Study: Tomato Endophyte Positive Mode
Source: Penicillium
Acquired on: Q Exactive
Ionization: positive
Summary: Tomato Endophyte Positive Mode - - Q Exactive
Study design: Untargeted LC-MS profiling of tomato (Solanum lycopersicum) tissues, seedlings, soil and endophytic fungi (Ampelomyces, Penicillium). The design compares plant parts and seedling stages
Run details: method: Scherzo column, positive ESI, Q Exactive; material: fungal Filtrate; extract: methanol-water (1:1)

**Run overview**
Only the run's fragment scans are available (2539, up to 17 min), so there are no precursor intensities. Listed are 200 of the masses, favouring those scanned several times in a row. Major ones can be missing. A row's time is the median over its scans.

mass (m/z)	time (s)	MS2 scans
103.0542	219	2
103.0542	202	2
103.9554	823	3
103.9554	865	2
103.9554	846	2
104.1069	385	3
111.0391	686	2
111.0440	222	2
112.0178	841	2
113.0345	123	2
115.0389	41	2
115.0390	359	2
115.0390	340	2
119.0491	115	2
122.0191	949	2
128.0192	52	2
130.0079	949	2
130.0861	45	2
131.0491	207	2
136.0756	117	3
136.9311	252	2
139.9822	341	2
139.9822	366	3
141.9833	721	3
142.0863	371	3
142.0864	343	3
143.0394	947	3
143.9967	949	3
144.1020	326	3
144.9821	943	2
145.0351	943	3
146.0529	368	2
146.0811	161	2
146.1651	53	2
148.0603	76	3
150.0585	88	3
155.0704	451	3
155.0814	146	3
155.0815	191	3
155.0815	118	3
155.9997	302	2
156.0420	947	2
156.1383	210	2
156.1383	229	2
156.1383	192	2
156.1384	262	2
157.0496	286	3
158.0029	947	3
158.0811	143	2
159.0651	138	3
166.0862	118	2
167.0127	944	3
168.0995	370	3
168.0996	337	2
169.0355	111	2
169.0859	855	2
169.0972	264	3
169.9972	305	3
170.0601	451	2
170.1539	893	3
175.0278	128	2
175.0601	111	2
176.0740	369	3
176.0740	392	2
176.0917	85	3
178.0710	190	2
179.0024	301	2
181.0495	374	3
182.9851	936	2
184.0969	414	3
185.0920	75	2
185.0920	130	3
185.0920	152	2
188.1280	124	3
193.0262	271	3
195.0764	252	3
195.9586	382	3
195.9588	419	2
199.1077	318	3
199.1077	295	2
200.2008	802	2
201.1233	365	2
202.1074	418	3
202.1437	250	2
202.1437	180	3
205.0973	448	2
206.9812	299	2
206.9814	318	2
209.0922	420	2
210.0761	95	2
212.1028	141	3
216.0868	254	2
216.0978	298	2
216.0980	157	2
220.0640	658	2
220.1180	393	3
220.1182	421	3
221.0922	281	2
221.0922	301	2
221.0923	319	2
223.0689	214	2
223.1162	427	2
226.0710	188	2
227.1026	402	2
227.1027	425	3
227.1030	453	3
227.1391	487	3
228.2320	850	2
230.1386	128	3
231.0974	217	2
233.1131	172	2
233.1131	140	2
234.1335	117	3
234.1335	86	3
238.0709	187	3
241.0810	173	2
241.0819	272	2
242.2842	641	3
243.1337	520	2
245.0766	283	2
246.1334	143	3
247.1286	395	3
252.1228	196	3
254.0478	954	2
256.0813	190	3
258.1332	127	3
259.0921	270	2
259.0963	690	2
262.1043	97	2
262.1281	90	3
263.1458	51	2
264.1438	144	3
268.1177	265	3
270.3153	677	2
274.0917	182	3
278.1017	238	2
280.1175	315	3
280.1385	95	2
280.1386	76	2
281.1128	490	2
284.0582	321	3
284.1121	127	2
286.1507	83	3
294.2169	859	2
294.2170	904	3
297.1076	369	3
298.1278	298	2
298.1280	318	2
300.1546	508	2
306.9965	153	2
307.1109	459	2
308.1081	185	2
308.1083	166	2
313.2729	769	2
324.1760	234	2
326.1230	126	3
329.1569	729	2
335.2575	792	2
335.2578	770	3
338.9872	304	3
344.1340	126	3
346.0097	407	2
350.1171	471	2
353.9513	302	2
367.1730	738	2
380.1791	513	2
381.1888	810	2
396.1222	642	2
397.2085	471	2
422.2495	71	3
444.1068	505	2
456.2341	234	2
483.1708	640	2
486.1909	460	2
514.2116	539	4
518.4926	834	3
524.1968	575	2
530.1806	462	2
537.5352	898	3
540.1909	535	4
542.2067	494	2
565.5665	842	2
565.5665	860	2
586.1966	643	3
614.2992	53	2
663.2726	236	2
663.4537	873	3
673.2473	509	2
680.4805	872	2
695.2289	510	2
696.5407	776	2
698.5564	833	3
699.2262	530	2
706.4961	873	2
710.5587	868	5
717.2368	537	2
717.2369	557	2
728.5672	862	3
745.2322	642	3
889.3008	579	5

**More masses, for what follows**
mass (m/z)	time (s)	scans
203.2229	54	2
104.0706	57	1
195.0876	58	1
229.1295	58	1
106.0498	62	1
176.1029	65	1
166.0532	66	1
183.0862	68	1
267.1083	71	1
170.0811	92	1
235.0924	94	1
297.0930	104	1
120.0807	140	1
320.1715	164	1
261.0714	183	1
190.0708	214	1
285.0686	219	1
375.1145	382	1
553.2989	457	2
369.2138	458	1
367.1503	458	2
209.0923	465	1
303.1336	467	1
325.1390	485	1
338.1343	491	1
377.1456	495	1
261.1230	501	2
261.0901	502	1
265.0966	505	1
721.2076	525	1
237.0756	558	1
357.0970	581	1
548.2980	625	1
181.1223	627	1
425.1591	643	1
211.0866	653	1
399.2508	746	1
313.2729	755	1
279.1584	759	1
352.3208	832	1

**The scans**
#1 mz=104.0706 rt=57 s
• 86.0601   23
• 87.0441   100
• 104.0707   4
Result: Likely gamma-Aminobutyric acid, NCCCC(=O)O (C4H9NO2, [M+H]+). Confidence 0.73.
Ranked candidates for C4H9NO2 [M+H]+:
gamma-Aminobutyric acid, NCCCC(=O)O 0.73
something else 0.27
Fragment ions:
86.0601 C4H8NO+ (loss of H2O)
87.0441 C4H7O2+ (loss of NH3)
104.0707 C4H10NO2+ precursor

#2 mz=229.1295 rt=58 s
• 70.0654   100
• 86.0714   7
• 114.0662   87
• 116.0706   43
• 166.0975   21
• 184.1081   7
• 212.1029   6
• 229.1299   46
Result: [M+H]+ of N(delta)-(5-Methyl-4-oxo-2-imidazolin-2-yl)ornithine (C9H16N4O3); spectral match. N(CCCC(N)C(=O)O)C1=NC(C)C(=O)N1 Alternative with the same formula: Cc1[nH]c(NCCCC(N)C(=O)O)nc1O. Compound class: Carboxylic acids and derivatives.
Fragment ions:
70.0654 C4H8N+
86.0714 C3H8N3+
114.0662 C4H8N3O+
116.0706 C5H10NO2+
166.0975 C8H12N3O+ (loss of CH5NO2)
184.1081 C8H14N3O2+ (loss of CH3NO)
212.1029 C9H14N3O3+ (loss of NH3)
229.1299 C9H17N4O3+ precursor

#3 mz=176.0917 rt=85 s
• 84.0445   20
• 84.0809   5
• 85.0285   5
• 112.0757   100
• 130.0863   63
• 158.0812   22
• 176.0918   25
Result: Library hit: CCNC(CCC(=O)O)C(=O)O; C7H13NO4; [M+H]+.
Fragment ions:
84.0445 C4H6NO+ (loss of C3H8O3)
84.0809 C5H10N+ (loss of C2H4O4)
85.0285 C4H5O2+ (loss of C3H9NO2)
112.0757 C6H10NO+ (loss of CH2O2 + H2O)
130.0863 C6H12NO2+ (loss of CH2O2)
158.0812 C7H12NO3+ (loss of H2O)
176.0918 C7H14NO4+ precursor

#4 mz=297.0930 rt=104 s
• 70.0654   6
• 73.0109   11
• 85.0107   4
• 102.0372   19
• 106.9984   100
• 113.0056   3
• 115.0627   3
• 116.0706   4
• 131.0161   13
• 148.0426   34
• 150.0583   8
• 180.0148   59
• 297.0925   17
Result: [M+H]+ of C10H20N2O4S2. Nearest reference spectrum Penicillamine disulfide, CC(C)(SSC(C)(C)C(N)C(=O)O)C(N)C(=O)O; the fit is partial, so an isomer is as likely. (Organic acids and derivatives > Carboxylic acids and derivatives).
Fragment ions:
102.0372 C4H8NS+
106.9984 C3H7S2+
113.0056 C5H5OS+
116.0706 C5H10NO2+
131.0161 C5H7O2S+
148.0426 C5H10NO2S+
150.0583 C5H12NO2S+
180.0148 C5H10NO2S2+
297.0925 C10H21N2O4S2+ precursor

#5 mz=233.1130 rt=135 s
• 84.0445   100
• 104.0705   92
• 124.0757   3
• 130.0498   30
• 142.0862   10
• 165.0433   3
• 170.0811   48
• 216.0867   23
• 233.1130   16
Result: Tentatively gamma-Glutamyl-2-aminobutyric acid, CCC(NC(=O)CCC(N)C(=O)O)C(=O)O (C9H16N2O5, [M+H]+). Confidence 0.53. Likely class: Carboxylic acids and derivatives.
Ranked candidates for C9H16N2O5 [M+H]+:
gamma-Glutamyl-2-aminobutyric acid, CCC(NC(=O)CCC(N)C(=O)O)C(=O)O 0.53
CC(CNC(=O)CCC(N)C(=O)O)C(=O)O 0.03
something else 0.44
Fragment ions:
84.0445 C4H6NO+
104.0705 C4H10NO2+
130.0498 C5H8NO3+
142.0862 C7H12NO2+ (loss of C2H5NO3)
170.0811 C8H12NO3+ (loss of CH5NO2)
216.0867 C9H14NO5+ (loss of NH3)
233.1130 C9H17N2O5+ precursor

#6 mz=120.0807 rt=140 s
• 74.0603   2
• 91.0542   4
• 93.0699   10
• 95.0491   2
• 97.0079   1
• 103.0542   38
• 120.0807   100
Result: C8H11NO, seen as [M+H-H2O]+. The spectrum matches Phenylethanolamine, NCC(O)c1ccccc1 (MSI level 2). A positional isomer or stereoisomer could give the same spectrum. Class: Organic nitrogen compounds / Organonitrogen compounds.
Fragment ions:
91.0542 C7H7+ benzyl/tropylium
93.0699 C7H9+ (loss of HCN)
103.0542 C8H7+ (loss of NH3)
120.0807 C8H10N+ precursor

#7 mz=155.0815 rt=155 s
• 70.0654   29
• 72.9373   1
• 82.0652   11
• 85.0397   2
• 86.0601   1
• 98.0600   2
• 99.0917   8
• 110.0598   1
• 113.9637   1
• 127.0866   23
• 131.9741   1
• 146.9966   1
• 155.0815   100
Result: [M+H]+ of C7H10N2O2: Cyclo-prolylglycine, O=C1NCC(=O)N2CCCC12, or an isomer much like it. Confidence 0.91. Likely class: Carboxylic acids and derivatives.
Fragment ions:
70.0654 C4H8N+ (loss of C3H3NO2)
82.0652 C5H8N+ (loss of C2H3NO2)
85.0397 C3H5N2O+ (loss of C4H6O)
86.0601 C4H8NO+ (loss of C3H3NO)
98.0600 C5H8NO+ (loss of C2H3NO)
99.0917 C5H11N2+ (loss of C2O2)
127.0866 C6H11N2O+ (loss of CO)
155.0815 C7H11N2O2+ precursor

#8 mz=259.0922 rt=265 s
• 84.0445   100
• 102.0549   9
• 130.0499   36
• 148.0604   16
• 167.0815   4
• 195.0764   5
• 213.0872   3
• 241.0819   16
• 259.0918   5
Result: [M+H-H2O]+ of C10H16N2O7; a weak lead is Glu-glu, NC(CCC(=O)O)C(=O)NC(CCC(=O)O)C(=O)O or something close to it. Confidence 0.52. Likely class: Carboxylic acids and derivatives.
Ranked candidates:
Glu-glu, NC(CCC(=O)O)C(=O)NC(CCC(=O)O)C(=O)O as [M+H-H2O]+ 0.36
PyroGlu-Glu, O=C(O)CCC(NC(=O)C1CCC(=O)N1)C(=O)O as [M+H]+ 0.17
.gamma.-Glutamyl-L-glutamic Acid, NC(CCC(=O)NC(CCC(=O)O)C(=O)O)C(=O)O as [M+H-H2O]+ 0.08
something else 0.39
Fragment ions:
84.0445 C4H6NO+
102.0549 C4H8NO2+
130.0499 C5H8NO3+
148.0604 C5H10NO4+
195.0764 C9H11N2O3+ (loss of CH2O2 + H2O)
241.0819 C10H13N2O5+ (loss of H2O)
259.0918 C10H15N2O6+ precursor

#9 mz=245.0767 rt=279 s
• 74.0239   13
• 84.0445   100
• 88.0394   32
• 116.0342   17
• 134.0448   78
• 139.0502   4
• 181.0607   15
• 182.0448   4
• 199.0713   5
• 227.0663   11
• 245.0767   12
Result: [M+H]+ of C9H12N2O6; a weak lead is PyroGlu-Asp, O=C(O)CC(NC(=O)C1CCC(=O)N1)C(=O)O or something close to it. Confidence 0.58.
Fragment ions:
74.0239 C2H4NO2+
84.0445 C4H6NO+
88.0394 C3H6NO2+
116.0342 C4H6NO3+
134.0448 C4H8NO4+
139.0502 C6H7N2O2+
181.0607 C8H9N2O3+ (loss of CH2O2 + H2O)
182.0448 C8H8NO4+ (loss of CH5NO2)
199.0713 C8H11N2O4+ (loss of CH2O2)
227.0663 C9H11N2O5+ (loss of H2O)
245.0767 C9H13N2O6+ precursor

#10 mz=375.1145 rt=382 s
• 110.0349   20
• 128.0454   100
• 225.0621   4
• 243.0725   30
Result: [M+H]+ of C13H18N4O9; a weak lead is Nc1c(C(=O)NC(CC(=O)O)C(=O)O)ncn1C1OC(CO)C(O)C1O or something close to it. Confidence 0.52.
Ranked candidates for C13H18N4O9 [M+H]+:
Nc1c(C(=O)NC(CC(=O)O)C(=O)O)ncn1C1OC(CO)C(O)C1O 0.49
something else 0.51
Fragment ions:
110.0349 C4H4N3O+
128.0454 C4H6N3O2+
243.0725 C8H11N4O5+

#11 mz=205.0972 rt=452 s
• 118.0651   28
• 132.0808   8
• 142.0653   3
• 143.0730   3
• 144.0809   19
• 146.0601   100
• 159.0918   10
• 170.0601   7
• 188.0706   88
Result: Putatively Tryptophan (C11H12N2O2, [M+H]+): c1[nH]c2ccccc2c1CC(N)C(=O)O Alternative with the same formula: O=C(O)CNCc1c[nH]c2ccccc12.
Fragment ions:
118.0651 C8H8N+ (loss of C3H5NO2)
132.0808 C9H10N+ (loss of C2H3NO2)
142.0653 C10H8N+ (loss of CH5NO2)
144.0809 C10H10N+ (loss of CH3NO2)
146.0601 C9H8NO+ (loss of C2H5NO)
159.0918 C10H11N2+ (loss of CH2O2)
170.0601 C11H8NO+ (loss of H2O + NH3)
188.0706 C11H10NO2+ (loss of NH3)

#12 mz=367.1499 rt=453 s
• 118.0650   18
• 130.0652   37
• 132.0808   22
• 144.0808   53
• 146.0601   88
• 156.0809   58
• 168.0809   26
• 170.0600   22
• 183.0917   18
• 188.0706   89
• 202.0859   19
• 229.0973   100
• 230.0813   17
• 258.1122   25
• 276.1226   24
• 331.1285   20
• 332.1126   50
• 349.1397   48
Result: [M+H]+ of C17H22N2O7. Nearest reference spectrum 1-beta-D-Glucopyranosyl-L-tryptophan, C1(CO)OC(n2cc(CC(N)C(=O)O)c3ccccc32)C(O)C(O)C1O; the fit is partial, so an isomer is as likely. Compound class: Nucleoside and nucleotide analogues.
Fragment ions:
118.0650 C8H8N+
130.0652 C9H8N+
132.0808 C9H10N+
144.0808 C10H10N+
146.0601 C9H8NO+
156.0809 C11H10N+
168.0809 C12H10N+
170.0600 C11H8NO+
183.0917 C12H11N2+
188.0706 C11H10NO2+
202.0859 C12H12NO2+
229.0973 C13H13N2O2+
230.0813 C13H12NO3+
258.1122 C15H16NO3+
276.1226 C15H18NO4+ (loss of C2H5NO3)
332.1126 C17H18NO6+ (loss of H2O + NH3)

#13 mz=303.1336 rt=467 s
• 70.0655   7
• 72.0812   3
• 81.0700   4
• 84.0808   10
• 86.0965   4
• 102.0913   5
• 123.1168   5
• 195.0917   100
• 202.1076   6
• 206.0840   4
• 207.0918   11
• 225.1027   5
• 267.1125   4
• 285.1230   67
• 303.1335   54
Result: Tentatively Aspergillspin B, OCC(O)C(O)CC(O)c1nccc2c1[nH]c1ccccc12 (C16H18N2O4, [M+H]+). Confidence 0.67.
Ranked candidates for C16H18N2O4 [M+H]+:
Aspergillspin B, OCC(O)C(O)CC(O)c1nccc2c1[nH]c1ccccc12 0.67
something else 0.33
Fragment ions:
70.0655 C4H8N+
84.0808 C5H10N+
102.0913 C5H12NO+
123.1168 C9H15+
195.0917 C13H11N2+
207.0918 C14H11N2+
225.1027 C14H13N2O+ (loss of C2H6O3)
267.1125 C16H15N2O2+ (loss of 2 H2O)
285.1230 C16H17N2O3+ (loss of H2O)
303.1335 C16H19N2O4+ precursor

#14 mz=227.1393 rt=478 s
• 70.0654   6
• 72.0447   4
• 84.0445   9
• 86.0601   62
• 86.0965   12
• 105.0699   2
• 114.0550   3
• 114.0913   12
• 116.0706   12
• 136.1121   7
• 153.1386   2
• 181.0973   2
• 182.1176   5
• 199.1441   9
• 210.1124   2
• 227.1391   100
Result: Tentative: cyclo(L-Leu-L-4-Hyp) (C11H18N2O3, [M+H]+), C(C)(C)CC1NC(=O)C2CC(O)CN2C1=O, or a close isomer.
Fragment ions:
70.0654 C4H8N+
72.0447 C3H6NO+
86.0601 C4H8NO+
86.0965 C5H12N+
114.0550 C5H8NO2+
114.0913 C6H12NO+
136.1121 C9H14N+ (loss of C2H5NO3)
153.1386 C9H17N2+ (loss of C2H2O3)
182.1176 C10H16NO2+ (loss of CH3NO)
199.1441 C10H19N2O2+ (loss of CO)
210.1124 C11H16NO3+ (loss of NH3)
227.1391 C11H19N2O3+ precursor

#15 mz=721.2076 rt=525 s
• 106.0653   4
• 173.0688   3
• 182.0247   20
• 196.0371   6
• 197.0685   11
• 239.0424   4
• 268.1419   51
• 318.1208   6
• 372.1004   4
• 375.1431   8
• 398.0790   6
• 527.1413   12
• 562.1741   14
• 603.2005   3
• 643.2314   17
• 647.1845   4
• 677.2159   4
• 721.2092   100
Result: Likely CC1(C)SC(C(NC(=O)C(N)c2ccccc2)C(=O)NC(C(=O)NC2C(=O)N3C2SC(C)(C)C3C(=O)O)c2ccccc2)NC1C(=O)O or a close isomer (C32H38N6O8S2, [M+Na]+). Confidence 0.76. Likely class: Peptidomimetics.
Fragment ions:
106.0653 C7H8N+
173.0688 C8H10N2NaO+
182.0247 C6H9NNaO2S+
196.0371 C10H7NNaO2+
197.0685 C10H10N2NaO+
268.1419 C14H19N3NaO+
643.2314 C31H36N6NaO6S+ (loss of CH2O2S)
721.2092 C32H38N6NaO8S2+ precursor

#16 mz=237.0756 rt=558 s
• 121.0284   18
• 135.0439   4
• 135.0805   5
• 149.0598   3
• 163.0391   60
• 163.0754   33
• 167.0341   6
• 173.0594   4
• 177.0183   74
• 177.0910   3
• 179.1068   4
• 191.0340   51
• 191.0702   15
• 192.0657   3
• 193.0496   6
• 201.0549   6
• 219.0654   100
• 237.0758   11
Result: Tentatively Orthosporin, CC(O)Cc1cc2cc(O)cc(O)c2c(=O)o1 (C12H12O5, [M+H]+). Confidence 0.66. Likely class: Isocoumarins and derivatives.
Ranked candidates for C12H12O5 [M+H]+:
Orthosporin, CC(O)Cc1cc2cc(O)cc(O)c2c(=O)o1 0.66
something else 0.34
Fragment ions:
121.0284 C7H5O2+
135.0805 C9H11O+
163.0391 C9H7O3+ (loss of C3H6O2)
163.0754 C10H11O2+ (loss of C2H2O3)
167.0341 C8H7O4+ (loss of C4H6O)
173.0594 C11H9O2+ (loss of CH2O2 + H2O)
177.0183 C9H5O4+ (loss of C3H8O)
191.0340 C10H7O4+ (loss of C2H6O)
191.0702 C11H11O3+ (loss of CH2O2)
193.0496 C10H9O4+ (loss of C2H4O)
201.0549 C12H9O3+ (loss of 2 H2O)
219.0654 C12H11O4+ (loss of H2O)
237.0758 C12H13O5+ precursor

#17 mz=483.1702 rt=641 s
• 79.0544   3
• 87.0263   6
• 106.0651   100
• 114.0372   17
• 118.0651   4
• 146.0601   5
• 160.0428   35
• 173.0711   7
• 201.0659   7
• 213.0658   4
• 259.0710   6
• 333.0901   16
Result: [M+H]+ of C24H26N4O5S; a weak lead is CC1(C)SC2C(NC(=O)C(NC(=O)C(N)c3ccccc3)c3ccccc3)C(=O)N2C1C(=O)O or something close to it. Confidence 0.52. Likely class: Peptidomimetics.
Ranked candidates for C24H26N4O5S [M+H]+:
CC1(C)SC2C(NC(=O)C(NC(=O)C(N)c3ccccc3)c3ccccc3)C(=O)N2C1C(=O)O 0.39
CC1(C)SC2C(NC(=O)C(N)c3ccccc3)C(=O)N2C1C(=O)NC(C(=O)O)c1ccccc1 0.08
something else 0.53
Fragment ions:
87.0263 C4H7S+
106.0651 C7H8N+
114.0372 C5H8NS+
118.0651 C8H8N+
146.0601 C9H8NO+
160.0428 C6H10NO2S+
173.0711 C10H9N2O+
259.0710 C13H11N2O4+
333.0901 C16H17N2O4S+

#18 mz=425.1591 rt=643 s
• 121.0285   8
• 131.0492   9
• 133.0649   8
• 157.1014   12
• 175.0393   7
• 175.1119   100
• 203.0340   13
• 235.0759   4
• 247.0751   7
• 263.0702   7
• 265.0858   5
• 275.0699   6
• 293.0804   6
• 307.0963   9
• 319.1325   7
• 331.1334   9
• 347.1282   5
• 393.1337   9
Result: [M+H]+ of C24H24O7; a weak lead is Butyrolactone I, COC(=O)C1(Cc2ccc(O)c(CC=C(C)C)c2)OC(=O)C(O)=C1c1ccc(O)cc1 or something close to it. Confidence 0.67.
Fragment ions:
121.0285 C7H5O2+
131.0492 C9H7O+
133.0649 C9H9O+
157.1014 C12H13+
175.0393 C10H7O3+
175.1119 C12H15O+
203.0340 C11H7O4+
235.0759 C16H11O2+
247.0751 C17H11O2+
263.0702 C17H11O3+
265.0858 C17H13O3+
275.0699 C18H11O3+
293.0804 C18H13O4+
307.0963 C19H15O4+
319.1325 C21H19O3+
331.1334 C22H19O3+ (loss of C2H6O4)
347.1282 C22H19O4+ (loss of C2H6O3)
393.1337 C23H21O6+ (loss of CH4O)

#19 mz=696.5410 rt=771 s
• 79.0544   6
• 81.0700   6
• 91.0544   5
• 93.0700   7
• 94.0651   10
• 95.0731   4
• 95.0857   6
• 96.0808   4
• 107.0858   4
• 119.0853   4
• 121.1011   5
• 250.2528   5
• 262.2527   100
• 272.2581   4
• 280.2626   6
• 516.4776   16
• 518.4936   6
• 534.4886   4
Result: Tentatively the lipid HexCer 34:3;O2 (C40H73NO8, [M+H]+). Confidence 0.56.
Fragment ions:
79.0544 C6H7+
81.0700 C6H9+
91.0544 C7H7+
93.0700 C7H9+
94.0651 C6H8N+
95.0857 C7H11+
96.0808 C6H10N+
107.0858 C8H11+
119.0853 C9H11+
121.1011 C9H13+
250.2528 C17H32N+
262.2527 C18H32N+
272.2581 C16H34NO2+
280.2626 C18H34NO+
516.4776 C34H62NO2+
518.4936 C34H64NO2+

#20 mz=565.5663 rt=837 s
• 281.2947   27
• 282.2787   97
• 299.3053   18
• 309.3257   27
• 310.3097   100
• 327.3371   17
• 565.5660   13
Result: Likely N-[2-(hexadecanoylamino)ethyl]octadecanamide, CCCCCCCCCCCCCCCCCC(=O)NCCNC(=O)CCCCCCCCCCCCCCC or a close isomer (C36H72N2O2, [M+H]+). Confidence 0.73. Likely class: Fatty Acyls.
Fragment ions:
281.2947 C18H37N2+
282.2787 C18H36NO+
299.3053 C18H39N2O+
309.3257 C20H41N2+
310.3097 C20H40NO+
327.3371 C20H43N2O+
565.5660 C36H73N2O2+ precursor

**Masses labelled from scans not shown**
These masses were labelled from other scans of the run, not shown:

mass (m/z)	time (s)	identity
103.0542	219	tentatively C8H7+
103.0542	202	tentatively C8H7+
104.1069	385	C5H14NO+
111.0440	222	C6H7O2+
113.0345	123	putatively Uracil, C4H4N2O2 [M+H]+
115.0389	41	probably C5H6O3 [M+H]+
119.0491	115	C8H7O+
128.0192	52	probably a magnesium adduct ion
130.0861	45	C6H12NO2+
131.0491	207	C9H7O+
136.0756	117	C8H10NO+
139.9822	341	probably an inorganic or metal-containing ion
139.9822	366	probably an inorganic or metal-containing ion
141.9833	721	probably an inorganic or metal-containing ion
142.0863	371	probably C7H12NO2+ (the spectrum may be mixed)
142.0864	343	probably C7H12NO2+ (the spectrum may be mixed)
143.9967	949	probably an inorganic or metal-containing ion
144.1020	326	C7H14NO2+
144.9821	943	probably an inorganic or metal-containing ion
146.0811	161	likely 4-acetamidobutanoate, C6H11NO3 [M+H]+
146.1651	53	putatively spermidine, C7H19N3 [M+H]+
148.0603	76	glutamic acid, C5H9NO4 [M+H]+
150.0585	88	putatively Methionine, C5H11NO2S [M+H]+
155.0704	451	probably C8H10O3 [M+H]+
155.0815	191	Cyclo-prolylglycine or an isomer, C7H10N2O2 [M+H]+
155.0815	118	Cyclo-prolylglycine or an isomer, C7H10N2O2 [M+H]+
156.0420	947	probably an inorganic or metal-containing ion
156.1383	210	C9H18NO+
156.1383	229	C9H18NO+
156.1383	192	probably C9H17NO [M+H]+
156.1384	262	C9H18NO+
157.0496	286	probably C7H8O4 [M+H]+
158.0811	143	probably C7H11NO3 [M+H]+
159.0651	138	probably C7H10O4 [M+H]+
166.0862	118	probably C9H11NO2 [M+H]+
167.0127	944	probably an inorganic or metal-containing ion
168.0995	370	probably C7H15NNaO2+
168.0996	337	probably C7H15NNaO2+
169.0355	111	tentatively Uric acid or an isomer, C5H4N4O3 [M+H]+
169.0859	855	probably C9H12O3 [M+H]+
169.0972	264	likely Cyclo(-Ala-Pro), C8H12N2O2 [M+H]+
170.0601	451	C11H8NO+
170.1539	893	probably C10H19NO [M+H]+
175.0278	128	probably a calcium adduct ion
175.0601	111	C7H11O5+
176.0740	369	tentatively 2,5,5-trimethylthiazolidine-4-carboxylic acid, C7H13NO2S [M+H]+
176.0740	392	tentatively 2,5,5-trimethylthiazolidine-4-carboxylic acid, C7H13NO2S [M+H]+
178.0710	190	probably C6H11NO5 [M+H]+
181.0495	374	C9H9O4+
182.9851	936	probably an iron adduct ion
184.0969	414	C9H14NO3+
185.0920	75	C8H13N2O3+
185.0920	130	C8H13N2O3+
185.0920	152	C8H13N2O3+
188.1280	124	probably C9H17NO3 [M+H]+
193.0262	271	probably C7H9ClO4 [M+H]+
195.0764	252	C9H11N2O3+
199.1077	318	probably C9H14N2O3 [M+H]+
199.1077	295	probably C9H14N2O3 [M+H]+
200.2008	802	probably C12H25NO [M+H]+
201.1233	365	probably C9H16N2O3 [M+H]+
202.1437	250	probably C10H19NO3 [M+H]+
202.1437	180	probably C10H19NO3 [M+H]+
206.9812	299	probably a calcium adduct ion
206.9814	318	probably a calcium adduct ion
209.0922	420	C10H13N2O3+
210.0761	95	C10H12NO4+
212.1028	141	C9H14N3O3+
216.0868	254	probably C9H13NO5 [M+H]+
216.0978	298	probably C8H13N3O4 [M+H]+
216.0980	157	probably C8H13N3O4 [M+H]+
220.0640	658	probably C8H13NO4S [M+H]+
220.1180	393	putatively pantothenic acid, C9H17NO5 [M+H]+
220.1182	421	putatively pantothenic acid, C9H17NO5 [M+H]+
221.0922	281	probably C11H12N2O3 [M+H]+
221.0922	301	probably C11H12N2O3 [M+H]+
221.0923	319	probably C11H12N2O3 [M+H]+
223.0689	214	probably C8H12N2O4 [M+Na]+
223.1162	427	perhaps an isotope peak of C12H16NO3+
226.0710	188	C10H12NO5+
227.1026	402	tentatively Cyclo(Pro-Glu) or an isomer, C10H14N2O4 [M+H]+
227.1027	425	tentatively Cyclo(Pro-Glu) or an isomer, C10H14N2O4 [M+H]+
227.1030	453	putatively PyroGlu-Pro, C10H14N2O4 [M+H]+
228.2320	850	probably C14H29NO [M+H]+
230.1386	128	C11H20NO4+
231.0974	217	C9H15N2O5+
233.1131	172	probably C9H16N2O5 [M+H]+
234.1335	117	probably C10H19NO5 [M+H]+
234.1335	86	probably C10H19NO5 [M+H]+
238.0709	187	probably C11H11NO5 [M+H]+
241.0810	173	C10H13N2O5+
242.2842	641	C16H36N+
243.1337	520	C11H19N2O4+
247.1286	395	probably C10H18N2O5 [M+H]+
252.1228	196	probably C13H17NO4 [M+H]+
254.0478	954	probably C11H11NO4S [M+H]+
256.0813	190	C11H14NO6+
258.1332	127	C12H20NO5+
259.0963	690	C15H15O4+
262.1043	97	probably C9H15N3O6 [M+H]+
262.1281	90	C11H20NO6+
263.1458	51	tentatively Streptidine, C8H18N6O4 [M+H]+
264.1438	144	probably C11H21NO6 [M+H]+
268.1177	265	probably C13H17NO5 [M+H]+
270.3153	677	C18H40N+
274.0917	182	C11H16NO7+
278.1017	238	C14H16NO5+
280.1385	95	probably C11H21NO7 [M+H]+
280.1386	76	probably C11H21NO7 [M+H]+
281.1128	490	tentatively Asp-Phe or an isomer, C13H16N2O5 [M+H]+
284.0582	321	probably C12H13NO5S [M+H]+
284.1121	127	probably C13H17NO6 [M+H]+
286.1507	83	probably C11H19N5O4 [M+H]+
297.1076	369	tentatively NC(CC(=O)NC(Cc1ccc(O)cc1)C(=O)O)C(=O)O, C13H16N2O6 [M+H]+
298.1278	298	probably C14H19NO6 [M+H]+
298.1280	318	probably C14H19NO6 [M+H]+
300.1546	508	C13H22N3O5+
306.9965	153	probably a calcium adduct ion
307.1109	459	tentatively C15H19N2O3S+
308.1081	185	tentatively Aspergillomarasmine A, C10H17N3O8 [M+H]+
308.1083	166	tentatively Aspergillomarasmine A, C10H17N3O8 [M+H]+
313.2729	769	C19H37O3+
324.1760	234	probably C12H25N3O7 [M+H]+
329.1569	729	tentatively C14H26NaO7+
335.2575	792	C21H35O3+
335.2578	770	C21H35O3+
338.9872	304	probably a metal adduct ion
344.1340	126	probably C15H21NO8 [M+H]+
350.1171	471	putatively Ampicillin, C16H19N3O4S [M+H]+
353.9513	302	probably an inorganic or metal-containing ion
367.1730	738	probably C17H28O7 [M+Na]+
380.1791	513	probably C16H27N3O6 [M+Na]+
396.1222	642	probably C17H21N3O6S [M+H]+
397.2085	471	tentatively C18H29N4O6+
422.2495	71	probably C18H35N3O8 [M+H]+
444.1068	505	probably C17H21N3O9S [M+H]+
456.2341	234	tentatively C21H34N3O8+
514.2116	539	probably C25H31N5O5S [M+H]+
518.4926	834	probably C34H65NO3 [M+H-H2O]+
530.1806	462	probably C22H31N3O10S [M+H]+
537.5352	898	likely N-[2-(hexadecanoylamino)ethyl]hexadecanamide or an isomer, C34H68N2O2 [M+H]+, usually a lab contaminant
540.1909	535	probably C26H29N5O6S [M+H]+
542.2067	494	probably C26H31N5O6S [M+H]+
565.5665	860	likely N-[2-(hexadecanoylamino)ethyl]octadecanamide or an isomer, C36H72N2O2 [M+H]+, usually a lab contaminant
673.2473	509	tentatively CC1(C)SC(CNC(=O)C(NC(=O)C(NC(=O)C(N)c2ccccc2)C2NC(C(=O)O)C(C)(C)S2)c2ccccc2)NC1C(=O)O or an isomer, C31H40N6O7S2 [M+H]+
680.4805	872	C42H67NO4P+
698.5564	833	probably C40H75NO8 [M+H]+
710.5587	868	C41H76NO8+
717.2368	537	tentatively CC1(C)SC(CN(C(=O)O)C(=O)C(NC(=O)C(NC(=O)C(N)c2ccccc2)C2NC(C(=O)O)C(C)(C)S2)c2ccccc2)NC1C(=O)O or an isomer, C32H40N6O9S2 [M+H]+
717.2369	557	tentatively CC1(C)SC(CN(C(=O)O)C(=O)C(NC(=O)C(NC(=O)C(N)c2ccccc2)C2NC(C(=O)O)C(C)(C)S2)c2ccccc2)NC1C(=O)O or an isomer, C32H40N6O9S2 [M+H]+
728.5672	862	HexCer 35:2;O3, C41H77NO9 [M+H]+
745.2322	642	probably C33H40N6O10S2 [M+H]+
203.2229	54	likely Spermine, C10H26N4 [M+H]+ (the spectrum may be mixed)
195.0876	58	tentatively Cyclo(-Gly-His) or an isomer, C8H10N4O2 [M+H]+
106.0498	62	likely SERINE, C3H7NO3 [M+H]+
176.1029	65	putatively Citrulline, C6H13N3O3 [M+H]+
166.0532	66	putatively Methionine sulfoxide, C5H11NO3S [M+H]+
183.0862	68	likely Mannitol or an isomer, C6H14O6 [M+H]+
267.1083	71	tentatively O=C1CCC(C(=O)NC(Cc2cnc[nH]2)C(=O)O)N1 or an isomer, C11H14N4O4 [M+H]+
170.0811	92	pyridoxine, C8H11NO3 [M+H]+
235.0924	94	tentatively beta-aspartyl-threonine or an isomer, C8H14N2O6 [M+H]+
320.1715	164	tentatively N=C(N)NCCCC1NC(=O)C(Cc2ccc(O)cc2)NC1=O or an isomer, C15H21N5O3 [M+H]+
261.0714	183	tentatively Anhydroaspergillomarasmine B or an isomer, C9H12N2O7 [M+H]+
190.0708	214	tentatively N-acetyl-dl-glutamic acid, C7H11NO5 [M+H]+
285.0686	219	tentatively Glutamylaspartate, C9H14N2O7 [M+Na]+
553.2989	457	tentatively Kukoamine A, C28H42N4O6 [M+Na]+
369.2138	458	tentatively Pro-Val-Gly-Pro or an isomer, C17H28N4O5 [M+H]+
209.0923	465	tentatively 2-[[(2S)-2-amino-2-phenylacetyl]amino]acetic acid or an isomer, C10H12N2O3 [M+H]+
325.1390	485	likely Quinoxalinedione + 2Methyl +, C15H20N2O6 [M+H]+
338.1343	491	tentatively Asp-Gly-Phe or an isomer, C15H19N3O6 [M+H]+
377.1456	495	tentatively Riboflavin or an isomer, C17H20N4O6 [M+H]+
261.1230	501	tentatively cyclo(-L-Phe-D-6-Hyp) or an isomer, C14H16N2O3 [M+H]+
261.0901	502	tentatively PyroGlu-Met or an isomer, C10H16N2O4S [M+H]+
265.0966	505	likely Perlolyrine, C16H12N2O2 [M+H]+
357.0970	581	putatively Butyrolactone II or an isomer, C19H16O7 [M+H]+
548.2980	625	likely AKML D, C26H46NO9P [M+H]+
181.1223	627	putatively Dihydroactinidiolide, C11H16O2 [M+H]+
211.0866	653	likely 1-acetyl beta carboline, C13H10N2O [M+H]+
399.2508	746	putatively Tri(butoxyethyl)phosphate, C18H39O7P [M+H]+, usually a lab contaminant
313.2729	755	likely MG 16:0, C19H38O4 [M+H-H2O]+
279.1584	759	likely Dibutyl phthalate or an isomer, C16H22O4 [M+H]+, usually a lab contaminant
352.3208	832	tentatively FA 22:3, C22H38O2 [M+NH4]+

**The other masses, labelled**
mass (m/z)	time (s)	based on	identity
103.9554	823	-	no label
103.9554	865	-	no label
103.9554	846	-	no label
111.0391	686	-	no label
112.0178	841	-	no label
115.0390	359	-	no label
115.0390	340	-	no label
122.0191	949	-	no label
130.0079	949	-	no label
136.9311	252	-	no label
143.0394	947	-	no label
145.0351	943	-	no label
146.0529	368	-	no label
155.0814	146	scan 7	Cyclo-prolylglycine or an isomer, C7H10N2O2 [M+H]+
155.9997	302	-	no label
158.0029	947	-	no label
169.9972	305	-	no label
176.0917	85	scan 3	putatively CCNC(CCC(=O)O)C(=O)O, C7H13NO4 [M+H]+
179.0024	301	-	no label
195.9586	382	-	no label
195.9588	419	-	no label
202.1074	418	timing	probably [M+H-H2O]+ of the molecule that gives 220.1182 (putatively pantothenic acid)
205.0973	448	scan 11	putatively Tryptophan or an isomer, C11H12N2O2 [M+H]+
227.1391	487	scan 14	tentatively cyclo(L-Leu-L-4-Hyp) or an isomer, C11H18N2O3 [M+H]+
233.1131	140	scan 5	tentatively gamma-Glutamyl-2-aminobutyric acid, C9H16N2O5 [M+H]+
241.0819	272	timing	probably [M+H-2H2O]+ of the molecule that gives 259.0921 (tentatively Glu-glu or an isomer)
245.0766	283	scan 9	tentatively PyroGlu-Asp or an isomer, C9H12N2O6 [M+H]+
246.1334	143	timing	probably [M+H-H2O]+ of the molecule that gives 264.1438 (C11H21NO6)
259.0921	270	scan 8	tentatively Glu-glu or an isomer, C10H16N2O7 [M+H-H2O]+
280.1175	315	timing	probably [M+H-H2O]+ of the molecule that gives 298.1280 (C14H19NO6)
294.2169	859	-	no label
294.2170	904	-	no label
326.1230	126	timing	probably [M+H-H2O]+ of the molecule that gives 344.1340 (C15H21NO8)
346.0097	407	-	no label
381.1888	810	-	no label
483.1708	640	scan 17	tentatively CC1(C)SC2C(NC(=O)C(NC(=O)C(N)c3ccccc3)c3ccccc3)C(=O)N2C1C(=O)O or an isomer, C24H26N4O5S [M+H]+
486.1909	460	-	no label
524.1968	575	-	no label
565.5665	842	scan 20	likely N-[2-(hexadecanoylamino)ethyl]octadecanamide or an isomer, C36H72N2O2 [M+H]+, usually a lab contaminant
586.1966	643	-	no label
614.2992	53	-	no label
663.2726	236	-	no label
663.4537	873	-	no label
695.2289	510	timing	probably [M+Na]+ of the molecule that gives 673.2473 (C31H40N6O7S2)
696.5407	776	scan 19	tentatively HexCer 34:3;O2, C40H73NO8 [M+H]+
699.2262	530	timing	probably [M+H]+ of the molecule that gives 721.2076 (C32H38N6O8S2)
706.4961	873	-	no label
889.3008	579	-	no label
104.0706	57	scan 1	likely gamma-Aminobutyric acid, C4H9NO2 [M+H]+
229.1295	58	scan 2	putatively N(delta)-(5-Methyl-4-oxo-2-imidazolin-2-yl)ornithine or an isomer, C9H16N4O3 [M+H]+
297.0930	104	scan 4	tentatively Penicillamine disulfide or an isomer, C10H20N2O4S2 [M+H]+
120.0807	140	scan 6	putatively Phenylethanolamine, C8H11NO [M+H-H2O]+
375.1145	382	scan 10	tentatively Nc1c(C(=O)NC(CC(=O)O)C(=O)O)ncn1C1OC(CO)C(O)C1O or an isomer, C13H18N4O9 [M+H]+
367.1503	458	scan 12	tentatively 1-beta-D-Glucopyranosyl-L-tryptophan or an isomer, C17H22N2O7 [M+H]+
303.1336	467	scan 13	tentatively Aspergillspin B, C16H18N2O4 [M+H]+
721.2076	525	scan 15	likely CC1(C)SC(C(NC(=O)C(N)c2ccccc2)C(=O)NC(C(=O)NC2C(=O)N3C2SC(C)(C)C3C(=O)O)c2ccccc2)NC1C(=O)O or an isomer, C32H38N6O8S2 [M+Na]+
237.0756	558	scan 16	tentatively Orthosporin, C12H12O5 [M+H]+
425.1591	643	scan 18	tentatively Butyrolactone I or an isomer, C24H24O7 [M+H]+

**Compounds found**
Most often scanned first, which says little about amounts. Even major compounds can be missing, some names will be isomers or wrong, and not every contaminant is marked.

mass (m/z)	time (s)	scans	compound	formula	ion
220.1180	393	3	putatively pantothenic acid	C9H17NO5	[M+H]+
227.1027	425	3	tentatively Cyclo(Pro-Glu) or an isomer	C10H14N2O4	[M+H]+
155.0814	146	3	Cyclo-prolylglycine or an isomer	C7H10N2O2	[M+H]+
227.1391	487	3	tentatively cyclo(L-Leu-L-4-Hyp) or an isomer	C11H18N2O3	[M+H]+
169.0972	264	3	likely Cyclo(-Ala-Pro)	C8H12N2O2	[M+H]+
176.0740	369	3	tentatively 2,5,5-trimethylthiazolidine-4-carboxylic acid	C7H13NO2S	[M+H]+
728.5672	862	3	HexCer 35:2;O3	C41H77NO9	[M+H]+
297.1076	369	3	tentatively NC(CC(=O)NC(Cc1ccc(O)cc1)C(=O)O)C(=O)O	C13H16N2O6	[M+H]+
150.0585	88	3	putatively Methionine	C5H11NO2S	[M+H]+
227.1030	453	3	putatively PyroGlu-Pro	C10H14N2O4	[M+H]+
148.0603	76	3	glutamic acid	C5H9NO4	[M+H]+
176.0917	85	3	putatively CCNC(CCC(=O)O)C(=O)O	C7H13NO4	[M+H]+
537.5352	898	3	likely N-[2-(hexadecanoylamino)ethyl]hexadecanamide or an isomer, usually a lab contaminant	C34H68N2O2	[M+H]+
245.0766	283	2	tentatively PyroGlu-Asp or an isomer	C9H12N2O6	[M+H]+
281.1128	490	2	tentatively Asp-Phe or an isomer	C13H16N2O5	[M+H]+
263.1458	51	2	tentatively Streptidine	C8H18N6O4	[M+H]+
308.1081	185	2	tentatively Aspergillomarasmine A	C10H17N3O8	[M+H]+
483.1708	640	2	tentatively CC1(C)SC2C(NC(=O)C(NC(=O)C(N)c3ccccc3)c3ccccc3)C(=O)N2C1C(=O)O or an isomer	C24H26N4O5S	[M+H]+
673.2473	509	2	tentatively CC1(C)SC(CNC(=O)C(NC(=O)C(NC(=O)C(N)c2ccccc2)C2NC(C(=O)O)C(C)(C)S2)c2ccccc2)NC1C(=O)O or an isomer	C31H40N6O7S2	[M+H]+
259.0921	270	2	tentatively Glu-glu or an isomer	C10H16N2O7	[M+H-H2O]+
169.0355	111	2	tentatively Uric acid or an isomer	C5H4N4O3	[M+H]+
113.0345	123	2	putatively Uracil	C4H4N2O2	[M+H]+
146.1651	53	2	putatively spermidine	C7H19N3	[M+H]+
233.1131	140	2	tentatively gamma-Glutamyl-2-aminobutyric acid	C9H16N2O5	[M+H]+
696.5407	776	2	tentatively HexCer 34:3;O2	C40H73NO8	[M+H]+
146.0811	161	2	likely 4-acetamidobutanoate	C6H11NO3	[M+H]+
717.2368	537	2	tentatively CC1(C)SC(CN(C(=O)O)C(=O)C(NC(=O)C(NC(=O)C(N)c2ccccc2)C2NC(C(=O)O)C(C)(C)S2)c2ccccc2)NC1C(=O)O or an isomer	C32H40N6O9S2	[M+H]+
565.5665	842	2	likely N-[2-(hexadecanoylamino)ethyl]octadecanamide or an isomer, usually a lab contaminant	C36H72N2O2	[M+H]+
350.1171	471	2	putatively Ampicillin	C16H19N3O4S	[M+H]+
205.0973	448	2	putatively Tryptophan or an isomer	C11H12N2O2	[M+H]+
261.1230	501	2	tentatively cyclo(-L-Phe-D-6-Hyp) or an isomer	C14H16N2O3	[M+H]+
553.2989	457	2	tentatively Kukoamine A	C28H42N4O6	[M+Na]+
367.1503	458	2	tentatively 1-beta-D-Glucopyranosyl-L-tryptophan or an isomer	C17H22N2O7	[M+H]+
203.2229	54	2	likely Spermine (the spectrum may be mixed)	C10H26N4	[M+H]+
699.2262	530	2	likely CC1(C)SC(C(NC(=O)C(N)c2ccccc2)C(=O)NC(C(=O)NC2C(=O)N3C2SC(C)(C)C3C(=O)O)c2ccccc2)NC1C(=O)O or an isomer	C32H38N6O8S2	probably [M+H]+
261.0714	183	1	tentatively Anhydroaspergillomarasmine B or an isomer	C9H12N2O7	[M+H]+
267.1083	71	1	tentatively O=C1CCC(C(=O)NC(Cc2cnc[nH]2)C(=O)O)N1 or an isomer	C11H14N4O4	[M+H]+
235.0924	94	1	tentatively beta-aspartyl-threonine or an isomer	C8H14N2O6	[M+H]+
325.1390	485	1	likely Quinoxalinedione + 2Methyl +	C15H20N2O6	[M+H]+
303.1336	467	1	tentatively Aspergillspin B	C16H18N2O4	[M+H]+
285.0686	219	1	tentatively Glutamylaspartate	C9H14N2O7	[M+Na]+
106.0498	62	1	likely SERINE	C3H7NO3	[M+H]+
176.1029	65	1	putatively Citrulline	C6H13N3O3	[M+H]+
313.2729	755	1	likely MG 16:0	C19H38O4	[M+H-H2O]+
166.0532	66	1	putatively Methionine sulfoxide	C5H11NO3S	[M+H]+
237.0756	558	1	tentatively Orthosporin	C12H12O5	[M+H]+
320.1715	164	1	tentatively N=C(N)NCCCC1NC(=O)C(Cc2ccc(O)cc2)NC1=O or an isomer	C15H21N5O3	[M+H]+
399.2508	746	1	putatively Tri(butoxyethyl)phosphate, usually a lab contaminant	C18H39O7P	[M+H]+
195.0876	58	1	tentatively Cyclo(-Gly-His) or an isomer	C8H10N4O2	[M+H]+
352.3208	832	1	tentatively FA 22:3	C22H38O2	[M+NH4]+
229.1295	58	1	putatively N(delta)-(5-Methyl-4-oxo-2-imidazolin-2-yl)ornithine or an isomer	C9H16N4O3	[M+H]+
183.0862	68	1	likely Mannitol or an isomer	C6H14O6	[M+H]+
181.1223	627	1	putatively Dihydroactinidiolide	C11H16O2	[M+H]+
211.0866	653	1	likely 1-acetyl beta carboline	C13H10N2O	[M+H]+
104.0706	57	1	likely gamma-Aminobutyric acid	C4H9NO2	[M+H]+
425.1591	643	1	tentatively Butyrolactone I or an isomer	C24H24O7	[M+H]+
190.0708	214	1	tentatively N-acetyl-dl-glutamic acid	C7H11NO5	[M+H]+
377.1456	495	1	tentatively Riboflavin or an isomer	C17H20N4O6	[M+H]+
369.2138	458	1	tentatively Pro-Val-Gly-Pro or an isomer	C17H28N4O5	[M+H]+
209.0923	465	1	tentatively 2-[[(2S)-2-amino-2-phenylacetyl]amino]acetic acid or an isomer	C10H12N2O3	[M+H]+
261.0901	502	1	tentatively PyroGlu-Met or an isomer	C10H16N2O4S	[M+H]+
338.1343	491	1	tentatively Asp-Gly-Phe or an isomer	C15H19N3O6	[M+H]+
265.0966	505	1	likely Perlolyrine	C16H12N2O2	[M+H]+
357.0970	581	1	putatively Butyrolactone II or an isomer	C19H16O7	[M+H]+
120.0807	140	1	putatively Phenylethanolamine	C8H11NO	[M+H-H2O]+
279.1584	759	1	likely Dibutyl phthalate or an isomer, usually a lab contaminant	C16H22O4	[M+H]+
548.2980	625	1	likely AKML D	C26H46NO9P	[M+H]+
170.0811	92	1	pyridoxine	C8H11NO3	[M+H]+
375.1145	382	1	tentatively Nc1c(C(=O)NC(CC(=O)O)C(=O)O)ncn1C1OC(CO)C(O)C1O or an isomer	C13H18N4O9	[M+H]+
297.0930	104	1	tentatively Penicillamine disulfide or an isomer	C10H20N2O4S2	[M+H]+